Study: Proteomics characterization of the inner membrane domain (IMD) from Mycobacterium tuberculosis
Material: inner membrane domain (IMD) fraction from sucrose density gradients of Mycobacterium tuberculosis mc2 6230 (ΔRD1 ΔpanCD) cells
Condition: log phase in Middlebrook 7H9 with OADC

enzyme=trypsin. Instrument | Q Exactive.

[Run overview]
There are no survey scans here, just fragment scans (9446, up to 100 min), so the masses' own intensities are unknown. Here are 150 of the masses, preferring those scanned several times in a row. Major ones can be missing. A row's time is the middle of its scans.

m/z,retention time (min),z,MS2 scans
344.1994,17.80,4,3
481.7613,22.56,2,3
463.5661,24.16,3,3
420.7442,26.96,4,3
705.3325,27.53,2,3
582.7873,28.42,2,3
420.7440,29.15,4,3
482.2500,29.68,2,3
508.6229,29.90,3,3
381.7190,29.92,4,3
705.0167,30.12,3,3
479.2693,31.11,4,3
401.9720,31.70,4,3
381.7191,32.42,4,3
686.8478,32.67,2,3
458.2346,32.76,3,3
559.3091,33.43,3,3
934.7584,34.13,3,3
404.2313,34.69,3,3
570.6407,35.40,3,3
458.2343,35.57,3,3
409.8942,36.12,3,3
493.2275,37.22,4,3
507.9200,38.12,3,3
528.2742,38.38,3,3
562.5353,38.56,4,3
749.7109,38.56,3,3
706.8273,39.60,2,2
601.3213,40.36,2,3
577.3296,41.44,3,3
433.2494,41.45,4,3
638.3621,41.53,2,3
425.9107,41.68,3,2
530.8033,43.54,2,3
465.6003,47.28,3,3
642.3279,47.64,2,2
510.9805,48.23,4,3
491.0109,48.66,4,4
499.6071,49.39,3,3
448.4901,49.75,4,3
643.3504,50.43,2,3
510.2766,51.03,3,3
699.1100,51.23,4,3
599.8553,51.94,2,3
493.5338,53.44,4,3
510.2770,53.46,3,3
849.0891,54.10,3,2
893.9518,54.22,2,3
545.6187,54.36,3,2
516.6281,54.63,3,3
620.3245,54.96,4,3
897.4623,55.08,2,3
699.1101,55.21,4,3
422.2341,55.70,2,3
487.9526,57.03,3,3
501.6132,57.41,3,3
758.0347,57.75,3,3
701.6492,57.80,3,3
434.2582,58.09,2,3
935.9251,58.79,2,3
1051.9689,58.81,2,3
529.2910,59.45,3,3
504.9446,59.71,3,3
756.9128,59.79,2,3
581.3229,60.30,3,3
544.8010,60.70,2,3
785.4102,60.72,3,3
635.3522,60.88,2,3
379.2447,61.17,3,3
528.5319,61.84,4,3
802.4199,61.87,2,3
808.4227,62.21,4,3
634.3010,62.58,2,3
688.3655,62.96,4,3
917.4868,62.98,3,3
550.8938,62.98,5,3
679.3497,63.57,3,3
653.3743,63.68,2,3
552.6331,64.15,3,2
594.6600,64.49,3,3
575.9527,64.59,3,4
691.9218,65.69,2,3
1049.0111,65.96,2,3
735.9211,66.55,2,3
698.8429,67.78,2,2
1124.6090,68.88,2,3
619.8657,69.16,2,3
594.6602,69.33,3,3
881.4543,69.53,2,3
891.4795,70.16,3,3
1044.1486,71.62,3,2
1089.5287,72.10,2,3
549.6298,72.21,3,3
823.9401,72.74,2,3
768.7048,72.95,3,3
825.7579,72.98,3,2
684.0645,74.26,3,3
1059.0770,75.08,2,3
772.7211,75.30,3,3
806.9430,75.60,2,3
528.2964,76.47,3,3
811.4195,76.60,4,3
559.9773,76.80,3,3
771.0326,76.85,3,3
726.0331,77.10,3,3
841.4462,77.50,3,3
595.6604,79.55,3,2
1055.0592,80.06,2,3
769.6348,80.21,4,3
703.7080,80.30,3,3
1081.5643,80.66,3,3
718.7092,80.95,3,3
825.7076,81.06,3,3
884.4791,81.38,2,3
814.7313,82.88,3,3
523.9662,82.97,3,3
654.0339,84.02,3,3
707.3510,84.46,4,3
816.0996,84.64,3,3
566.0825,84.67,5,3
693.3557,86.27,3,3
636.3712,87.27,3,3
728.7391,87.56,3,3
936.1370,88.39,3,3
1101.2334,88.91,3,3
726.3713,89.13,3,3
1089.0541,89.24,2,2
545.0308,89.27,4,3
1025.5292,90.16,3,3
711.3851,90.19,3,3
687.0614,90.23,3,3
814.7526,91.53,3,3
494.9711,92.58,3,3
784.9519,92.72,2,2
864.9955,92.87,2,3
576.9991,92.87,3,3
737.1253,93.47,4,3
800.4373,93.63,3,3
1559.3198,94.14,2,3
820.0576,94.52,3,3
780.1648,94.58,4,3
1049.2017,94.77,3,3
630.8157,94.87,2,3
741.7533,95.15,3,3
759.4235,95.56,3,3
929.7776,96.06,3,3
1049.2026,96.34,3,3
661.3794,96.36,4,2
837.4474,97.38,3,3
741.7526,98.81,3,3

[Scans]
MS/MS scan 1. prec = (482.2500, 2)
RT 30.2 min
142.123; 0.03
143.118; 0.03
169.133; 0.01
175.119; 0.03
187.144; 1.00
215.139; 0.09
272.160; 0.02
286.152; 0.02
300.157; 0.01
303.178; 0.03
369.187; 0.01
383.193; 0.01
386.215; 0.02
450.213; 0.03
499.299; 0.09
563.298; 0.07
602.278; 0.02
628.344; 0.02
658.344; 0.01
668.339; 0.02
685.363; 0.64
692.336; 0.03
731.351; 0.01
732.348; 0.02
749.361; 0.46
Putative peptide: TIGELM[Oxidation]QR
Reliability: 0.99
From: Large ribosomal subunit protein uL13 (rplM, P9WHE1)
Explained peaks: 187.144 (a2), 685.363 (y6-CH4SO), 749.361 (y6), 215.139 (b2), 499.299 (y4-CH4SO), 563.298 (y4), 175.119 (y1), 303.178 (y2), 692.336 (y5), 450.213 (y3), 628.344 (y5-CH4SO), 386.215 (y3-CH4SO), 286.152 (y2-NH3), 272.160 (b3), 731.351 (y6-H2O), 383.193 (b4-H2O), 300.157 (internal-IGE)

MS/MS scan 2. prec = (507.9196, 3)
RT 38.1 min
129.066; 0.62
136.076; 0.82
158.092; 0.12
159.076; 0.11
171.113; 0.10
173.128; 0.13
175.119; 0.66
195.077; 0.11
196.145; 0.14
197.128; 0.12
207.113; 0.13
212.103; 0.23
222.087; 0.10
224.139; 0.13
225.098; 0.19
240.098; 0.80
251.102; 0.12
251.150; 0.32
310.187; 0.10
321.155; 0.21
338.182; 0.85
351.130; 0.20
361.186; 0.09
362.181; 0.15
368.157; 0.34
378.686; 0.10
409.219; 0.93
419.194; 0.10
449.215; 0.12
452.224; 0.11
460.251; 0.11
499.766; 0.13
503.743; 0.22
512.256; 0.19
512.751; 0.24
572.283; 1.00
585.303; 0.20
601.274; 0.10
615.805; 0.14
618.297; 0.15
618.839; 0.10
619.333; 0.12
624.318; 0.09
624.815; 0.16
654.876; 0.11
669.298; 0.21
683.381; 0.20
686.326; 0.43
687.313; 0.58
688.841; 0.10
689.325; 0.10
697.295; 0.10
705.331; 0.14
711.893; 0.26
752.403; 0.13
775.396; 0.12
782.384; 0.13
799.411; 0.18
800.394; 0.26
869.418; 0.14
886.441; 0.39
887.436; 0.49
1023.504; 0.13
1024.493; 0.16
Putative peptide: EQQLHSLNYAYR
Reliability: 0.99
From: Large ribosomal subunit protein bL20 (rplT, P9WHC5)
Explained peaks: 572.283 (y4), 409.219 (y3), 338.182 (y2), 136.076 (imm(Y)), 240.098 (b2-H2O), 175.119 (y1), 686.326 (y5), 886.441 (y7), 368.157 (b3-H2O), 251.150 (internal-LH), 512.751 (y8++ isotope), 503.743 (y8-NH3++), 321.155 (y2-NH3), 669.298 (y5-NH3), 225.098 (internal-HS), 512.256 (y8++), 799.411 (y6), 1024.493 (y8 isotope), 618.297 (b5-H2O), 869.418 (y7-NH3), 705.331 (b6-H2O), 782.384 (y6-NH3), 1023.504 (y8), 158.092 (y1-NH3), 452.224 (internal-HSLN), 624.318 (y10-NH3++)

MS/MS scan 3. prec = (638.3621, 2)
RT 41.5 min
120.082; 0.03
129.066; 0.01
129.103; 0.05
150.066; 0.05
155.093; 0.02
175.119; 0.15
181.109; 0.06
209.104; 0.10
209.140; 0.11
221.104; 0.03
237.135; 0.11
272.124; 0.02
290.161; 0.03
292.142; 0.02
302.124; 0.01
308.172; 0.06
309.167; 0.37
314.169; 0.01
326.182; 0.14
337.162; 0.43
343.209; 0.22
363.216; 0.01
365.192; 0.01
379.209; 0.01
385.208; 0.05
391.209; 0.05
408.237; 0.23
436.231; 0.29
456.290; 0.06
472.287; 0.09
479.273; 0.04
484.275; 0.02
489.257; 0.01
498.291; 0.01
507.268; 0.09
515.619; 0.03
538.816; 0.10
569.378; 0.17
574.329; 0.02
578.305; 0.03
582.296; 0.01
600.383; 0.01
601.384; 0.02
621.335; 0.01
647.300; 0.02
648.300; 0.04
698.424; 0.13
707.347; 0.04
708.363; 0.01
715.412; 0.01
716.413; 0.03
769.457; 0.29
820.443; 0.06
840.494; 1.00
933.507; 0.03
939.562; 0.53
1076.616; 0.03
Putative peptide: GAAHVAAELIPAR
Reliability: 0.99
From: Manganese-exporting P-type ATPase (ctpC, P9WPT5)
Explained peaks: 840.494 (y8), 939.562 (y9), 337.162 (b4), 309.167 (a4), 436.231 (b5), 769.457 (y7), 408.237 (a5), 343.209 (y3), 569.378 (y5), 175.119 (y1), 326.182 (y3-NH3), 698.424 (y6), 237.135 (internal-HV), 209.140 (internal-HV-CO), 538.816 (y10++), 209.104 (internal-AH), 507.268 (b6), 456.290 (y4), 308.172 (internal-AHV), 181.109 (internal-AH-CO), 385.208 (internal-AAEL), 707.347 (b8), 479.273 (a6), 1076.616 (y10), 578.305 (b7), 933.507 (b10), 272.124 (internal-AAE), 574.329 (y11++), 379.209 (internal-AAHV), 489.257 (b6-H2O), 129.066 (b2), 314.169 (internal-AEL)

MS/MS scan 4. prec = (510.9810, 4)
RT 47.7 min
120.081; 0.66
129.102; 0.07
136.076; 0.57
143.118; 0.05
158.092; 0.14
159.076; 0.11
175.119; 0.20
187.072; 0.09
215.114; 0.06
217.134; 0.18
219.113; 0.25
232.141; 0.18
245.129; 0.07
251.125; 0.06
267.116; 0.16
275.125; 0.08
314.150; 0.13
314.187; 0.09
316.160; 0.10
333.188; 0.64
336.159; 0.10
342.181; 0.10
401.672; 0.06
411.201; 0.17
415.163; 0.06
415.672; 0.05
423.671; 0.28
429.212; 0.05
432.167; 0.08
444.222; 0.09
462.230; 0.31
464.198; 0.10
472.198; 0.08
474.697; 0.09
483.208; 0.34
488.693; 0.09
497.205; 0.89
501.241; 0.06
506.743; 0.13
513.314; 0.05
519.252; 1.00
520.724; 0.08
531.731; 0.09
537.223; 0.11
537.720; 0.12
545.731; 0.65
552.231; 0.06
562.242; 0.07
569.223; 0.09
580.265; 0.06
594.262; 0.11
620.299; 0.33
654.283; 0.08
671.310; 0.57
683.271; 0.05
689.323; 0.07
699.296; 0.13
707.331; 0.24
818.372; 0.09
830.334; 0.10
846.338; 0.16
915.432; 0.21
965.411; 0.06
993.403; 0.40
Putative peptide: YMHHYNFPPFSTGETGR
Reliability: 0.99
From: Polyribonucleotide nucleotidyltransferase (pnp, P9WI57)
Explained peaks: 519.252 (y5), 497.205 (b7++), 120.081 (imm(F)), 545.731 (b8++), 333.188 (y3), 136.076 (imm(Y)), 993.403 (b7), 620.299 (y6), 462.230 (y4), 423.671 (b6++), 707.331 (y7), 175.119 (y1), 232.141 (y2), 217.134 (internal-FP-CO), 267.116 (a2), 846.338 (b6), 158.092 (y1-NH3), 537.720 (b8-NH3++ isotope), 537.223 (b8-NH3++), 159.076 (internal-TG), 594.262 (b9++), 336.159 (internal-FST), 342.181 (internal-FPP), 316.160 (y3-NH3), 488.693 (b7-NH3++), 187.072 (internal-GE), 569.223 (b4), 444.222 (y4-H2O), 275.125 (internal-HH), 432.167 (b3), 689.323 (y7-H2O), 245.129 (internal-FP), 562.242 (internal-HYNF), 552.231 (internal-HHYN), 965.411 (a7), 215.114 (y2-NH3), 251.125 (y5-H2O++), 501.241 (y5-H2O), 429.212 (internal-PPFS)

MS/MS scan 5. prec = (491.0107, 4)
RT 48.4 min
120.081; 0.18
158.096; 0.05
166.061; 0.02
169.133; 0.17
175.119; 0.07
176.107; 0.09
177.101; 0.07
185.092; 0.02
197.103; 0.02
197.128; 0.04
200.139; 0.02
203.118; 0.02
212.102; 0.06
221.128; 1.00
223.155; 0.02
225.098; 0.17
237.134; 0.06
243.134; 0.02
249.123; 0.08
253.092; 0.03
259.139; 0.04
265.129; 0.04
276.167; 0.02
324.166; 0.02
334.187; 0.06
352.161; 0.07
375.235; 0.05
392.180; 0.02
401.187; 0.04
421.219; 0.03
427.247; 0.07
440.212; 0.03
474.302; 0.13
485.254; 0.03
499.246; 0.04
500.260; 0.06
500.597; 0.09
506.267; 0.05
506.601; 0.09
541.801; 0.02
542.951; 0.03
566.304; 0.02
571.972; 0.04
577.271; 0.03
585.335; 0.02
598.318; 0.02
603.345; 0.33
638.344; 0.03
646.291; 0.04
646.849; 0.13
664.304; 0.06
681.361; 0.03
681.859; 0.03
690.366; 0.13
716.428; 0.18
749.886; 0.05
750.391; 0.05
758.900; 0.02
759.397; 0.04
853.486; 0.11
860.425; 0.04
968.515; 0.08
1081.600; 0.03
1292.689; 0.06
Putative peptide: TFPVHSPNIDHIEVVTR
Reliability: 0.99
From: Large ribosomal subunit protein bL19 (rplS, P9WHC9)
Explained peaks: 221.128 (a2), 603.345 (y5), 120.081 (imm(F)), 716.428 (y6), 169.133 (internal-PV-CO), 225.098 (internal-HS), 646.849 (y11++), 690.366 (y12++), 474.302 (y4), 853.486 (y7), 249.123 (b2), 968.515 (y8), 427.247 (y7++), 175.119 (y1), 237.134 (internal-VH), 334.187 (internal-PVH), 212.102 (internal-PN), 1292.689 (y11), 375.235 (y3), 750.391 (y13-H2O++ isotope), 506.267 (y13+++), 749.886 (y13-H2O++), 197.128 (internal-PV), 259.139 (y2-NH3), 440.212 (internal-PNID), 421.219 (internal-PVHS), 1081.600 (y9), 577.271 (internal-PNIDH), 253.092 (internal-DH), 681.859 (y12-NH3++), 681.361 (y12-H2O++), 276.167 (y2), 598.318 (y10++), 197.103 (internal-HS-CO), 185.092 (internal-SP), 585.335 (y5-H2O), 243.134 (internal-IE), 324.166 (internal-VHS), 758.900 (y13++)

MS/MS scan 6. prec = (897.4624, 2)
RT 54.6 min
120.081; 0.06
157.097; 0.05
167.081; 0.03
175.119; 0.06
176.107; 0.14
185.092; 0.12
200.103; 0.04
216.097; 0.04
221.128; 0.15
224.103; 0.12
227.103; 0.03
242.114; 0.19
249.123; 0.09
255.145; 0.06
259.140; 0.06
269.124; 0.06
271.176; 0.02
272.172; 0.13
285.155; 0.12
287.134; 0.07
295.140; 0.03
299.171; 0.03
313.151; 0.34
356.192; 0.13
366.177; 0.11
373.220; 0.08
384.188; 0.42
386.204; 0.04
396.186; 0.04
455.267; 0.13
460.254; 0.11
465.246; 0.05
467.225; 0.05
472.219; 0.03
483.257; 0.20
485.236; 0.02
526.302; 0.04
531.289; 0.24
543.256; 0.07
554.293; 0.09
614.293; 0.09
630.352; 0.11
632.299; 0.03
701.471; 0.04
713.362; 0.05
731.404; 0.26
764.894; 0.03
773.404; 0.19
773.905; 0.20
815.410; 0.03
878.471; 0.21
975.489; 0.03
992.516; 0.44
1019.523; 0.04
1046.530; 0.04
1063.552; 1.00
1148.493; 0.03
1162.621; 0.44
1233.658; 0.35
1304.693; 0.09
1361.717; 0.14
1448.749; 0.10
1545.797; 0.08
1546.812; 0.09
Putative peptide: FTPSGAAVANFTVASTPR
Reliability: 0.99
From: Single-stranded DNA-binding protein (ssb, P9WGD5)
Explained peaks: 1162.621 (y11), 992.516 (y9), 384.188 (internal-PSGAA), 1233.658 (y12), 313.151 (internal-PSGA), 731.404 (y7), 531.289 (y5), 878.471 (y8), 483.257 (internal-PSGAAV), 773.905 (y16++ isotope), 773.404 (y16++), 242.114 (internal-PSG), 221.128 (a2), 1361.717 (y14), 356.192 (y3-NH3), 272.172 (y2), 224.103 (internal-PSG-H2O), 185.092 (internal-PS), 285.155 (internal-VAN), 630.352 (y6), 460.254 (y4), 1448.749 (y15), 614.293 (b7-H2O), 1304.693 (y13), 249.123 (b2), 1546.812 (y16 isotope), 1545.797 (y16), 373.220 (y3), 287.134 (internal-SGAA), 543.256 (b6-H2O), 120.081 (imm(F)), 175.119 (y1), 255.145 (y2-NH3), 157.097 (internal-PS-CO), 713.362 (b8-H2O), 200.103 (internal-GAA), 216.097 (internal-SGA), 299.171 (internal-GAAV), 632.299 (b7), 764.894 (y16-NH3++), 167.081 (internal-PS-H2O), 472.219 (b5-H2O), 975.489 (y9-NH3), 815.410 (y17-NH3++)

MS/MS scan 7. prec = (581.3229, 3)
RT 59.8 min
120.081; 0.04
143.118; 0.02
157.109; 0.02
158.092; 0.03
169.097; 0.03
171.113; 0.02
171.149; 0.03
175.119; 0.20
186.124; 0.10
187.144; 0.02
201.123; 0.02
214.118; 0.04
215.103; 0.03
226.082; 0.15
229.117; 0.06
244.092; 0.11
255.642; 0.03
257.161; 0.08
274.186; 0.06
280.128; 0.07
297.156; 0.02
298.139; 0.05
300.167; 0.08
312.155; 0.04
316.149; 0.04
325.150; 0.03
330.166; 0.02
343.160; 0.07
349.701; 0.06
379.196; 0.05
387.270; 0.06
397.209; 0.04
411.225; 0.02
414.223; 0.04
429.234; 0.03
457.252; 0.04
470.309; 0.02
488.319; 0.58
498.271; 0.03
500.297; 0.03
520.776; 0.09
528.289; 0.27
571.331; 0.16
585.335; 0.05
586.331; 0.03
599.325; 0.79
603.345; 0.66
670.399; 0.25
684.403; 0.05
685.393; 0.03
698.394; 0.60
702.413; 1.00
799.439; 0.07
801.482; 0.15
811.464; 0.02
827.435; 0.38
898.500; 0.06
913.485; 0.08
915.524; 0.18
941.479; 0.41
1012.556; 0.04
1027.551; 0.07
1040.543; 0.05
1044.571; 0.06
Putative peptide: RQATAAVENVVDTIVR
Reliability: 0.99
From: DNA-binding protein HupB (hupB, P9WMK7)
Explained peaks: 702.413 (y6), 599.325 (b6), 603.345 (y5), 698.394 (b7), 488.319 (y4), 941.479 (b9), 827.435 (b8), 528.289 (b5), 670.399 (a7), 175.119 (y1), 915.524 (y8), 571.331 (a6), 801.482 (y7), 226.082 (internal-EN-H2O), 244.092 (internal-EN), 186.124 (internal-NV-CO), 520.776 (b10++), 300.167 (b6++), 257.161 (y2-NH3), 913.485 (a9), 343.160 (internal-VEN), 799.439 (a8), 898.500 (y8-NH3), 1044.571 (y9), 229.117 (internal-VE), 274.186 (y2), 387.270 (y3), 349.701 (b7++), 298.139 (internal-VDT-H2O), 684.403 (y6-H2O), 585.335 (y5-H2O), 1040.543 (b10), 1012.556 (a10), 214.118 (internal-NV), 316.149 (internal-VDT), 457.252 (b4), 414.223 (b8++), 312.155 (internal-DTI-H2O), 586.331 (y5-H2O isotope), 500.297 (a5), 255.642 (b5-H2O++), 685.393 (y6-NH3), 215.103 (internal-VD), 429.234 (internal-VDTI), 158.092 (y1-NH3), 325.150 (internal-VEN-H2O), 143.118 (internal-AV-CO), 171.113 (internal-AV), 470.309 (y4-H2O), 157.109 (y1-H2O), 201.123 (internal-VE-CO), 330.166 (internal-DTI)

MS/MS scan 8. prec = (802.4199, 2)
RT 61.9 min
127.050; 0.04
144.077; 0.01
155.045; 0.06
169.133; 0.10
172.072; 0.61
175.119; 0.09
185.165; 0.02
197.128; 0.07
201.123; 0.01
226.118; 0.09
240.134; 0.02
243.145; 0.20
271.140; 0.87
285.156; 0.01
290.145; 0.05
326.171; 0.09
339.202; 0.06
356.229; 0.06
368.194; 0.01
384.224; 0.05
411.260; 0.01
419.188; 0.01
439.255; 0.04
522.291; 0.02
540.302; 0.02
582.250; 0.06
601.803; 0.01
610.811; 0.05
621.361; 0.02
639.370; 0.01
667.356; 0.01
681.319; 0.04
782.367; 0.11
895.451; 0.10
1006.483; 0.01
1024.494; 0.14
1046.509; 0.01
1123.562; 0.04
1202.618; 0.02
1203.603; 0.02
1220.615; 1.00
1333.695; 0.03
Putative peptide: GNVIPVEITVYEDR
Reliability: 0.99
From: Large ribosomal subunit protein uL11 (rplK, P9WHE5)
Explained peaks: 1220.615 (y10), 271.140 (b3), 172.072 (b2), 243.145 (a3), 1024.494 (y8), 782.367 (y6), 895.451 (y7), 169.133 (internal-PV-CO), 326.171 (internal-PVE), 175.119 (y1), 197.128 (internal-PV), 155.045 (b2-NH3), 356.229 (a4), 582.250 (y4), 610.811 (y10++), 384.224 (b4), 290.145 (y2), 1123.562 (y9), 681.319 (y5), 439.255 (internal-IPVE), 1333.695 (y11), 540.302 (internal-PVEIT), 419.188 (y3), 1006.483 (y8-H2O), 667.356 (y11++), 201.123 (internal-TV), 144.077 (a2), 639.370 (internal-PVEITV), 601.803 (y10-H2O++)

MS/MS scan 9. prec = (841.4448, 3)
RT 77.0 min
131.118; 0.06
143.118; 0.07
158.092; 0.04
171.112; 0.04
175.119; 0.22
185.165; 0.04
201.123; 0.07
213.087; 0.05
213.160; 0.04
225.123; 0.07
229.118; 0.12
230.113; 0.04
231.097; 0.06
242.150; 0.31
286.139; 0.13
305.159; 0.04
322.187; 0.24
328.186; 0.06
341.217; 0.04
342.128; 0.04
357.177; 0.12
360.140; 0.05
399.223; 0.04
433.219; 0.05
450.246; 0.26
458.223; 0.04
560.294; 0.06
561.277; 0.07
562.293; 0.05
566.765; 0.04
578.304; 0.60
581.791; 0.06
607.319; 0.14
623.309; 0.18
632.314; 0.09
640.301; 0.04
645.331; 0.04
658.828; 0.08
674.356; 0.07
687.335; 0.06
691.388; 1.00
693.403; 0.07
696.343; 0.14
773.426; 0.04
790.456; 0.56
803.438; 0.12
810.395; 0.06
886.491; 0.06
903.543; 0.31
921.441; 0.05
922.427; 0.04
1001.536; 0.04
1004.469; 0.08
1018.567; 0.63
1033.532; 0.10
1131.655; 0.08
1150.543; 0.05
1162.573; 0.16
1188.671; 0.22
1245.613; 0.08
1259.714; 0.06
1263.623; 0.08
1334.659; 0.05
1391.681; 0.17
Putative peptide: LQVEHPVTEETAGIDLVLQQFR
Reliability: 0.99
From: Biotin-dependent acyl-coenzyme A carboxylase alpha3 subunit (accA3, P96890)
Explained peaks: 691.388 (y5), 1018.567 (y8), 578.304 (y4), 790.456 (y6), 903.543 (y7), 242.150 (b2), 450.246 (y3), 322.187 (y2), 1188.671 (y10), 175.119 (y1), 623.309 (b11-H2O++), 1391.681 (b13), 1162.573 (b10), 607.319 (b5), 696.343 (b13++), 286.139 (internal-GID), 229.118 (internal-VE), 803.438 (b7), 357.177 (internal-QVE), 1033.532 (b9), 632.314 (b11++), 658.828 (b12-H2O++), 1263.623 (b11), 1131.655 (y9), 1245.613 (b11-H2O), 561.277 (y4-NH3), 225.123 (b2-NH3), 143.118 (internal-GI-CO), 201.123 (internal-VT), 674.356 (y5-NH3), 560.294 (y4-H2O), 231.097 (internal-TE), 810.395 (b15++), 328.186 (internal-DLV), 581.791 (b10++), 1259.714 (y11), 360.140 (internal-TEE), 1334.659 (b12), 213.087 (internal-TE-H2O), 433.219 (y3-NH3), 399.223 (internal-GIDL), 185.165 (internal-LV-CO), 341.217 (b3), 342.128 (internal-TEE-H2O), 773.426 (y6-NH3), 213.160 (internal-LV), 230.113 (internal-TAG), 1001.536 (y8-NH3), 158.092 (y1-NH3), 171.112 (internal-GI), 305.159 (y2-NH3)

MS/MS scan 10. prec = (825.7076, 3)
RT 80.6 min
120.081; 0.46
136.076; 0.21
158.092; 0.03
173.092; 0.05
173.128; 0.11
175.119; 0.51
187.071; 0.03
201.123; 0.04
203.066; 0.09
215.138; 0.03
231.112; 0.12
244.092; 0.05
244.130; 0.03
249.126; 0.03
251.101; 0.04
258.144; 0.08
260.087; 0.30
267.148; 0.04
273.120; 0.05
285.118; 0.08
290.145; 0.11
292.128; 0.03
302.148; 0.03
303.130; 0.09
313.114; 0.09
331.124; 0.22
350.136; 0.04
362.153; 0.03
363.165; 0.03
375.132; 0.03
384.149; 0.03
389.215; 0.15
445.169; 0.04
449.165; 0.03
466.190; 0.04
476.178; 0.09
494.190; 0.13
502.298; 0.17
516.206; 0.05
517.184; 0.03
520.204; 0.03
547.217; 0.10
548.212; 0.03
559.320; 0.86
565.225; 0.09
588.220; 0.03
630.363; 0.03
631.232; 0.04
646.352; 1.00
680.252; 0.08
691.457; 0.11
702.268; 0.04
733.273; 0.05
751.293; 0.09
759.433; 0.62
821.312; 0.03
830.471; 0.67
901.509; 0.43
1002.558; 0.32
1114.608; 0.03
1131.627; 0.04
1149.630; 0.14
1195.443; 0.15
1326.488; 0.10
Putative peptide: SDGAYADASNQDMFTAALSGLVDR
Reliability: 0.99
From: 3-ketoacyl-CoA thiolase (fadI, A0A045GLW2)
Explained peaks: 646.352 (y6), 559.320 (y5), 830.471 (y8), 759.433 (y7), 175.119 (y1), 120.081 (imm(F)), 901.509 (y9), 1002.558 (y10), 260.087 (b3), 331.124 (b4), 136.076 (imm(Y)), 502.298 (y4), 389.215 (y3), 1195.443 (b12), 1149.630 (y11), 494.190 (b5), 231.112 (internal-FT-H2O), 173.128 (internal-LS-CO), 290.145 (y2), 1326.488 (b13), 547.217 (b6-H2O), 303.130 (a4), 751.293 (b8), 203.066 (b2), 313.114 (b4-H2O), 476.178 (b5-H2O), 565.225 (b6), 680.252 (b7), 258.144 (internal-LSG), 244.092 (internal-QD), 173.092 (internal-TA), 273.120 (y2-NH3), 733.273 (b8-H2O), 350.136 (internal-YAD), 201.123 (internal-LS), 466.190 (a5), 445.169 (internal-SNQD), 244.130 (internal-TAA), 158.092 (y1-NH3), 363.165 (internal-GAYA), 249.126 (internal-FT), 292.128 (internal-GAY), 375.132 (internal-QDM), 548.212 (b6-H2O isotope), 187.071 (internal-AD)

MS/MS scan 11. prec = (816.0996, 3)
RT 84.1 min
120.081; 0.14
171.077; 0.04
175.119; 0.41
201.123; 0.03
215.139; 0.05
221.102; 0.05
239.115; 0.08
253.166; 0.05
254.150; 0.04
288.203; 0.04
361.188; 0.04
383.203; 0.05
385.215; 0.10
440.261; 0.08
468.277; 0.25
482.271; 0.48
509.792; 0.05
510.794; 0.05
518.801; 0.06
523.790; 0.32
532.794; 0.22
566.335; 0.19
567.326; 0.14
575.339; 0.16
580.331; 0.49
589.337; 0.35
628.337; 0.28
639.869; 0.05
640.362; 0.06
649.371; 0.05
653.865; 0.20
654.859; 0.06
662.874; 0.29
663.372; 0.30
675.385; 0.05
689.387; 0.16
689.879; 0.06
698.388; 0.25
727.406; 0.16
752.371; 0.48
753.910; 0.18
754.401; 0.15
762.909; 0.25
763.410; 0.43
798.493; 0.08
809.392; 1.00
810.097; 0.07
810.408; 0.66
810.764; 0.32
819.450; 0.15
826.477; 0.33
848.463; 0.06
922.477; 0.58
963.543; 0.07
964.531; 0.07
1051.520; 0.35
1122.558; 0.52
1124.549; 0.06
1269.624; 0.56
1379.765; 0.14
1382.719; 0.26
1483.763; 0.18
Putative peptide: LRDKDVVHTLFAEIGPFFADR
Reliability: 0.99
From: Large ribosomal subunit protein bL17 (rplQ, P9WHD3)
Explained peaks: 809.392 (y7), 810.408 (y7 isotope), 922.477 (y8), 1269.624 (y11), 1122.558 (y10), 580.331 (b10-H2O++), 482.271 (b8++), 752.371 (y6), 763.410 (b13++ isotope), 175.119 (y1), 1051.520 (y9), 589.337 (b10++), 826.477 (b7), 523.790 (b9-H2O++), 663.372 (b11++ isotope), 662.874 (b11++), 628.337 (b5), 1382.719 (y12), 698.388 (b12++), 762.909 (b13++), 532.794 (b9++), 653.865 (b11-H2O++), 1483.763 (y13), 753.910 (b13-H2O++), 727.406 (b6), 689.387 (b12-H2O++), 819.450 (b14++), 754.401 (b13-NH3++), 120.081 (imm(F)), 385.215 (b3), 239.115 (internal-HT), 798.493 (a7), 963.543 (b8), 964.531 (b8 isotope), 810.097 (precursor-H2O+++), 689.879 (b12-NH3++), 215.139 (internal-TL), 221.102 (internal-HT-H2O), 253.166 (b2-NH3), 361.188 (y3)

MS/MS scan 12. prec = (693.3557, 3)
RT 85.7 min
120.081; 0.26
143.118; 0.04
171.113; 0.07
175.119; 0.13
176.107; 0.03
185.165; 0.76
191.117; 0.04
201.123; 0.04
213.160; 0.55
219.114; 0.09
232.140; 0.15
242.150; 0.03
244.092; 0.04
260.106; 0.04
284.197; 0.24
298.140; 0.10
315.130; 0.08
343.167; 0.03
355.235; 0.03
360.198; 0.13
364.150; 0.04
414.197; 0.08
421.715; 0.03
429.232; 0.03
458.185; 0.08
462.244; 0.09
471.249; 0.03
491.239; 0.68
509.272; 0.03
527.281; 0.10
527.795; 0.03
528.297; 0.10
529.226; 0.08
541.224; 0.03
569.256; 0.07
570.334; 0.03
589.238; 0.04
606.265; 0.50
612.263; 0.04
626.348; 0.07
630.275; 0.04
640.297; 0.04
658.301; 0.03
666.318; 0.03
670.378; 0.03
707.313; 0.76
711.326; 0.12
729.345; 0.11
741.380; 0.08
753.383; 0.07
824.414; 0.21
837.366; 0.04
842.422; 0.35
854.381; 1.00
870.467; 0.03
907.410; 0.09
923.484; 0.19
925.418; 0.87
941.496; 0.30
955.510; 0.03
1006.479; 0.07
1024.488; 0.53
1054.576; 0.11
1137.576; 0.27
Putative peptide: LVAAGDVDTVIVAFTDMQGR
Reliability: 0.99
From: Glutamine synthetase (glnA4, A0A045IFV7)
Explained peaks: 854.381 (y7), 925.418 (y8), 707.313 (y6), 185.165 (a2), 491.239 (y4), 213.160 (b2), 1024.488 (y9), 606.265 (y5), 842.422 (b9), 941.496 (b10), 1137.576 (y10), 120.081 (imm(F)), 284.197 (b3), 824.414 (b9-H2O), 923.484 (b10-H2O), 232.140 (y2), 360.198 (y3), 175.119 (y1), 1054.576 (b11), 527.281 (b6), 219.114 (internal-AF), 907.410 (y8-H2O), 315.130 (internal-AAGD), 741.380 (b8), 626.348 (b7), 1006.479 (y9-H2O), 171.113 (internal-VA), 260.106 (internal-MQ), 143.118 (internal-VA-CO), 364.150 (internal-FTD), 191.117 (internal-AF-CO), 244.092 (internal-AGD), 589.238 (y5-NH3), 201.123 (internal-TV), 242.150 (internal-VAA), 429.232 (internal-DTVI), 355.235 (b4), 509.272 (b6-H2O)

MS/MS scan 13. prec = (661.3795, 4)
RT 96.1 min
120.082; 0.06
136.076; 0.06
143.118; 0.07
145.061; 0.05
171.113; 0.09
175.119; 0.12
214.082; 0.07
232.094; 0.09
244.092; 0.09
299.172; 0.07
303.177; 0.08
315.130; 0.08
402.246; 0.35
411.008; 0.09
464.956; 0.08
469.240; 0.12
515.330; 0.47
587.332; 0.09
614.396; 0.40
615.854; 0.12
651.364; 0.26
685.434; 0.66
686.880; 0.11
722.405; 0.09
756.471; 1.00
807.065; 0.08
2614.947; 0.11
Putative peptide: SGSLAAPLLTHLAINEAGAVAAVLVQR
Reliability: 0.90
From: CAAX amino terminal protease self-immunity (A4S10_00851, A0A045H5N4)
Explained peaks: 756.471 (y7), 685.434 (y6), 515.330 (y4), 614.396 (y5), 402.246 (y3), 469.240 (b6-H2O), 175.119 (y1), 244.092 (internal-NE), 171.113 (internal-AV), 232.094 (b3), 315.130 (internal-NEA), 303.177 (y2), 299.172 (internal-AIN), 214.082 (b3-H2O), 143.118 (internal-AV-CO), 145.061 (b2)

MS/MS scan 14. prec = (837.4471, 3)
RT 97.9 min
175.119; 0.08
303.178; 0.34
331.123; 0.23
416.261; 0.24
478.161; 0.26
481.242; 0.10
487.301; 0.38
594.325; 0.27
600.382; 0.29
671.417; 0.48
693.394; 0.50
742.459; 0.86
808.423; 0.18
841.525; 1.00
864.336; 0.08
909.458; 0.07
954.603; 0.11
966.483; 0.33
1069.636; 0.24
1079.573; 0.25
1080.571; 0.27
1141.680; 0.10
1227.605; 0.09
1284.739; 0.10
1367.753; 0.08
Putative peptide: HTEILVDTGIM[Oxidation]SGADIVAAIALGAR
Reliability: 0.99
From: Putative L-lactate dehydrogenase (lldD, P9WND5)
Explained peaks: 841.525 (y9), 742.459 (y8), 693.394 (b6), 671.417 (y7), 487.301 (y5), 303.178 (y3), 966.483 (b9), 600.382 (y6), 1080.571 (b10 isotope), 594.325 (b5), 1079.573 (b10), 416.261 (y4), 1069.636 (y11), 331.123 (internal-SGAD), 808.423 (b7), 954.603 (y10), 481.242 (b4), 1284.739 (y14), 1367.753 (y15-CH4SO), 175.119 (y1), 909.458 (b8)

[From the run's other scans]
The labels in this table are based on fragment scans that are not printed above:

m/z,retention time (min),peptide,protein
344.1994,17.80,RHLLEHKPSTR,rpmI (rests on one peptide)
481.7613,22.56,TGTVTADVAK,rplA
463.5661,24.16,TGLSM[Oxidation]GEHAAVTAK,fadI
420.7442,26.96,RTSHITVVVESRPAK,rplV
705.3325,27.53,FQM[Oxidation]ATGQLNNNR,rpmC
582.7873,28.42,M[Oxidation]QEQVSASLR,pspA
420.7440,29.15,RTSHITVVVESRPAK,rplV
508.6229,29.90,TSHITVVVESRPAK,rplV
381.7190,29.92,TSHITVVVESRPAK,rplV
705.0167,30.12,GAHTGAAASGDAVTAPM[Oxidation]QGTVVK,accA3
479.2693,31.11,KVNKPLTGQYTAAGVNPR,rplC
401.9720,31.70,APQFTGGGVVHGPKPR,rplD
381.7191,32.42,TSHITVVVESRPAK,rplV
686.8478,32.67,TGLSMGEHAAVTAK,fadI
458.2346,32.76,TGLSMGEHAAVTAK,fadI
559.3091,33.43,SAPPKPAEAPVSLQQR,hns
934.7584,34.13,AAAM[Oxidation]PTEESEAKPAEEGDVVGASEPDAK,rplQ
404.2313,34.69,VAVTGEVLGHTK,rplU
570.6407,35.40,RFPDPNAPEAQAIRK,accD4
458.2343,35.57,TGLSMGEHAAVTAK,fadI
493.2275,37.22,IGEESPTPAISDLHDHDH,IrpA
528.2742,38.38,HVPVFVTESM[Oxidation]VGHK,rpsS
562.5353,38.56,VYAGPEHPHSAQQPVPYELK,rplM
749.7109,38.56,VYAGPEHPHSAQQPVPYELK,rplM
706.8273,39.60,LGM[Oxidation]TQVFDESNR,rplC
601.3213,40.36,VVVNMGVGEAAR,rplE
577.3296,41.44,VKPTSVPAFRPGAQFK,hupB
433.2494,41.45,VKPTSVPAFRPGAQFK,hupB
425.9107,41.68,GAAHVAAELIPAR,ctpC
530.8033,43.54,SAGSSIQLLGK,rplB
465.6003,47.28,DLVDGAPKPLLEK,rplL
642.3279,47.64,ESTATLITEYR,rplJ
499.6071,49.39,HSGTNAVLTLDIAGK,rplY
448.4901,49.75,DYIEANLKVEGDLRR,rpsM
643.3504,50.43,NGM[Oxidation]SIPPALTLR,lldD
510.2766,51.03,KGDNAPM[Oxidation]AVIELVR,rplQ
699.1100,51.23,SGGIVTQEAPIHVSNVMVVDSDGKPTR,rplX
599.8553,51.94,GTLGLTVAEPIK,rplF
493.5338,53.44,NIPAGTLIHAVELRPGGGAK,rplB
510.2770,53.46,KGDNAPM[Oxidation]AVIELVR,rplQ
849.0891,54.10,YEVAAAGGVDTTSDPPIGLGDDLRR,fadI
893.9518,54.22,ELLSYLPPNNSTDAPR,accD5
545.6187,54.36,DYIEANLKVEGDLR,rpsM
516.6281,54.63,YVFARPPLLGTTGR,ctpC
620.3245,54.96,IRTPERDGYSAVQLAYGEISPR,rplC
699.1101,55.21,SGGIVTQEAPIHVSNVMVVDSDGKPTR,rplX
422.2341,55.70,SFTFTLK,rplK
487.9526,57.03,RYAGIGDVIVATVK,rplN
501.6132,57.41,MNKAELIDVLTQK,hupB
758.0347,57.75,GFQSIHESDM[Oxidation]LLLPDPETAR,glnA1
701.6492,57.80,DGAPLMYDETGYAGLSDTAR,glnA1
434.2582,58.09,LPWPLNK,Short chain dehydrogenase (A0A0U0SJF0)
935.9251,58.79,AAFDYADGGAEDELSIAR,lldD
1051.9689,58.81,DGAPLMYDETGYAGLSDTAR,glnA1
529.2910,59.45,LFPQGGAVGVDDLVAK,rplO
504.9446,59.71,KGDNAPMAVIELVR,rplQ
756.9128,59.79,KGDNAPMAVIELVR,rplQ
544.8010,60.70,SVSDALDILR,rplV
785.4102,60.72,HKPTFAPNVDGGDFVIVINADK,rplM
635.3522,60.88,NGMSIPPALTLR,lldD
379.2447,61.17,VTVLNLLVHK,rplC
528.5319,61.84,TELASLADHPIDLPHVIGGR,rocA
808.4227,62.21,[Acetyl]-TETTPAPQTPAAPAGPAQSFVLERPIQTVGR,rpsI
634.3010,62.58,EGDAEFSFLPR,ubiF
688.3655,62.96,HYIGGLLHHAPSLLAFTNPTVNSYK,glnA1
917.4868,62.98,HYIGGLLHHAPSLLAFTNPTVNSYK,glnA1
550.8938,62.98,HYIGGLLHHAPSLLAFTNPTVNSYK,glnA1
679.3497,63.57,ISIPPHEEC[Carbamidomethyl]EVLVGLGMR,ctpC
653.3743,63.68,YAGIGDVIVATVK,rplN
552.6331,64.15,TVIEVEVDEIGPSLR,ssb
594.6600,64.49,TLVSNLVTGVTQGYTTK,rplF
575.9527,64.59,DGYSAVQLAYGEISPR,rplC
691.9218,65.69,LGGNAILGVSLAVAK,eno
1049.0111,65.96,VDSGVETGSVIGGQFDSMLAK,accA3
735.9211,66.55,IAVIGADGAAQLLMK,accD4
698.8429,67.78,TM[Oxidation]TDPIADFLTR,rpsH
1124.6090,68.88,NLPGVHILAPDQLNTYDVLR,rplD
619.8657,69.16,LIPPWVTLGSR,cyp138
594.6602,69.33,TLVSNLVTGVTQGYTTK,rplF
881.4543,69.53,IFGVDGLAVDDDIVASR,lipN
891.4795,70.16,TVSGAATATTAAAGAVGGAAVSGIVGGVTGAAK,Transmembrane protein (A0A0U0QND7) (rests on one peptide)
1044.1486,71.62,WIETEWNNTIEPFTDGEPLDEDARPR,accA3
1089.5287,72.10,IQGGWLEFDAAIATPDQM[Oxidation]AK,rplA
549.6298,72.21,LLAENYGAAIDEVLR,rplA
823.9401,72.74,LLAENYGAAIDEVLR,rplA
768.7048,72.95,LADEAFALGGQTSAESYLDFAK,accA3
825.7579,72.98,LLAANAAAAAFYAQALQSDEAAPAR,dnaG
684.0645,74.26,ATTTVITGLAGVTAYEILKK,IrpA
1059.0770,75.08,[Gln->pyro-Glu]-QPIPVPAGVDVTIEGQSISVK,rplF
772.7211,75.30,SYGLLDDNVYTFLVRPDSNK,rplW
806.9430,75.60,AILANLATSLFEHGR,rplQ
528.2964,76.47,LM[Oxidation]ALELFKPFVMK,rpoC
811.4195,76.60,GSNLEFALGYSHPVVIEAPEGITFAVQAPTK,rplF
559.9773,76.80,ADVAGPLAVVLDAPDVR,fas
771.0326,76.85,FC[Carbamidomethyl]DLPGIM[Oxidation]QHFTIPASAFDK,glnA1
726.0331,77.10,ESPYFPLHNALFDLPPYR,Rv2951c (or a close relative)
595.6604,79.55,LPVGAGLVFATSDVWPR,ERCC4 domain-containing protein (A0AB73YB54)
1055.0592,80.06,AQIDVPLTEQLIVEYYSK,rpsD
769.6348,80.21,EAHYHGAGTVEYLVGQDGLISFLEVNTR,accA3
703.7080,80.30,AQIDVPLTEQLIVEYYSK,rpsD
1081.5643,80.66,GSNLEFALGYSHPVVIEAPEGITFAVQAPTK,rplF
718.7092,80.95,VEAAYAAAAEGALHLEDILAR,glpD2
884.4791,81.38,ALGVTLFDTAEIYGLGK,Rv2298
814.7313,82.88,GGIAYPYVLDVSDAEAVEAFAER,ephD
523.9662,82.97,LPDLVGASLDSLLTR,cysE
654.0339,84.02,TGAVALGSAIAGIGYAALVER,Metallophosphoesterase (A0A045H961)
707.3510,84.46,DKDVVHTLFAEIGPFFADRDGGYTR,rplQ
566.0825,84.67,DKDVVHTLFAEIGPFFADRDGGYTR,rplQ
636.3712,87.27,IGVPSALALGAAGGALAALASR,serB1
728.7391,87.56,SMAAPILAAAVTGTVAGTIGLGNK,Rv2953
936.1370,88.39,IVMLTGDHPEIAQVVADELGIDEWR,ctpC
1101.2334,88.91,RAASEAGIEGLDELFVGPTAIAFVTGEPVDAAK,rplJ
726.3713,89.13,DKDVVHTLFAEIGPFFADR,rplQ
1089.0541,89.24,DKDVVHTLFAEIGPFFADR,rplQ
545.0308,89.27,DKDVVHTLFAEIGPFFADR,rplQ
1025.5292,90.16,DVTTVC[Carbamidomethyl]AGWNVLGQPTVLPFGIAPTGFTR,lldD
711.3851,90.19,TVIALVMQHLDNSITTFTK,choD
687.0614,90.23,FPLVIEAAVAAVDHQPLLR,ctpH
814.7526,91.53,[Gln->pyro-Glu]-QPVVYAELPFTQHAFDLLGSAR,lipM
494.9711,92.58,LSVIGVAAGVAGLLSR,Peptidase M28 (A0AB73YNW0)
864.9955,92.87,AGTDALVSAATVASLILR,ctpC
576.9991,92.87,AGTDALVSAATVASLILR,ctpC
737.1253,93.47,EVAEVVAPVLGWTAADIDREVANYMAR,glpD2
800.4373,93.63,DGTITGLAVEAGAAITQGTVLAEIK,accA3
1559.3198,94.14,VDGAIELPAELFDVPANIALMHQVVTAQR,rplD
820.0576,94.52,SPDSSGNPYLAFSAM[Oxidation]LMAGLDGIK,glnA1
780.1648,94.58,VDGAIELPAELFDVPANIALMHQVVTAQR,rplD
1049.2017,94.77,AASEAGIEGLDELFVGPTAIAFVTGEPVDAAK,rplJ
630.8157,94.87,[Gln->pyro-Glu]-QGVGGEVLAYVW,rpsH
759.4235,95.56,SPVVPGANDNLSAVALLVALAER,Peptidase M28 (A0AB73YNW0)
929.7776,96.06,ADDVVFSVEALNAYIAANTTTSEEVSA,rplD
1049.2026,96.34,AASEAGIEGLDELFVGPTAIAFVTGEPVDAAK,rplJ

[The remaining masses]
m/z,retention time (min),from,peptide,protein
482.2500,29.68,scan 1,TIGELM[Oxidation]QR,rplM
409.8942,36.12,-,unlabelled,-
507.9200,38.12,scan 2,EQQLHSLNYAYR,rplT
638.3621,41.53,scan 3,GAAHVAAELIPAR,ctpC
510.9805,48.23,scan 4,YMHHYNFPPFSTGETGR,pnp
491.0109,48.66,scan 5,TFPVHSPNIDHIEVVTR,rplS
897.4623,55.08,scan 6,FTPSGAAVANFTVASTPR,ssb
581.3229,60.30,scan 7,RQATAAVENVVDTIVR,hupB
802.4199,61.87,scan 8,GNVIPVEITVYEDR,rplK
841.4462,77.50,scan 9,LQVEHPVTEETAGIDLVLQQFR,accA3
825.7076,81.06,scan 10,SDGAYADASNQDMFTAALSGLVDR,fadI
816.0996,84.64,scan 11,LRDKDVVHTLFAEIGPFFADR,rplQ
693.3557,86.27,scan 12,LVAAGDVDTVIVAFTDMQGR,glnA4
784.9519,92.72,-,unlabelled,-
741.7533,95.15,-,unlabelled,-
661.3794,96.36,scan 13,SGSLAAPLLTHLAINEAGAVAAVLVQR,CAAX amino terminal protease self-immunity (A0A045H5N4)
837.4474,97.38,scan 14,HTEILVDTGIM[Oxidation]SGADIVAAIALGAR,lldD
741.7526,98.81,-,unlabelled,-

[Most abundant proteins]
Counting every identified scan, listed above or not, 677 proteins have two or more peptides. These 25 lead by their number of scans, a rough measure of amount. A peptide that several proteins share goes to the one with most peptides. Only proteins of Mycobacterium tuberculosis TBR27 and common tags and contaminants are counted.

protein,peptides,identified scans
"Large ribosomal subunit protein uL1 (rplA, P9WHC7)",16,358
"DNA-binding protein HupB (hupB, P9WMK7)",15,194
"Glutamine synthetase (glnA1, P9WN39)",26,144
"Large ribosomal subunit protein uL13 (rplM, P9WHE1)",9,114
"Large ribosomal subunit protein uL3 (rplC, P9WH87)",19,99
"DNA-directed RNA polymerase subunit beta' (rpoC, P9WGY7)",56,98
"Biotin-dependent acyl-coenzyme A carboxylase alpha3 subunit (accA3, P96890)",28,98
"Large ribosomal subunit protein bL17 (rplQ, P9WHD3)",13,98
"Putative L-lactate dehydrogenase (lldD, P9WND5)",24,88
"Large ribosomal subunit protein uL2 (rplB, P9WHA5)",15,77
"Large ribosomal subunit protein uL5 (rplE, P9WH83)",13,77
"Fatty acid synthase (fas, A0ABD4PYJ0)",66,73
"Polyribonucleotide nucleotidyltransferase (pnp, P9WI57)",27,73
"Large ribosomal subunit protein uL10 (rplJ, P9WHE7)",14,73
"10 kDa iron regulated protein Irp10 (IrpA, L7N4H1)",10,72
"Large ribosomal subunit protein uL15 (rplO, P9WHD7)",7,72
"Manganese-exporting P-type ATPase (ctpC, P9WPT5)",29,68
"Small ribosomal subunit protein uS8 (rpsH, P9WH27)",12,67
"Mycolipanoate synthase (msl3, A0A089QRB9)",50,64
"Large ribosomal subunit protein bL9 (rplI, P9WH79)",8,64
"Large ribosomal subunit protein uL6 (rplF, P9WH81)",12,59
"Large ribosomal subunit protein uL4 (rplD, P9WH85)",10,59
"Phthioceranic/hydroxyphthioceranic acid synthase (pks2, P9WQE9)",43,58
"3-oxoacyl-[acyl-carrier-protein] reductase [NADH] (fabG4, I6Y778)",26,57
"Multifunctional 2-oxoglutarate metabolism enzyme (kgd, P9WIS5)",40,52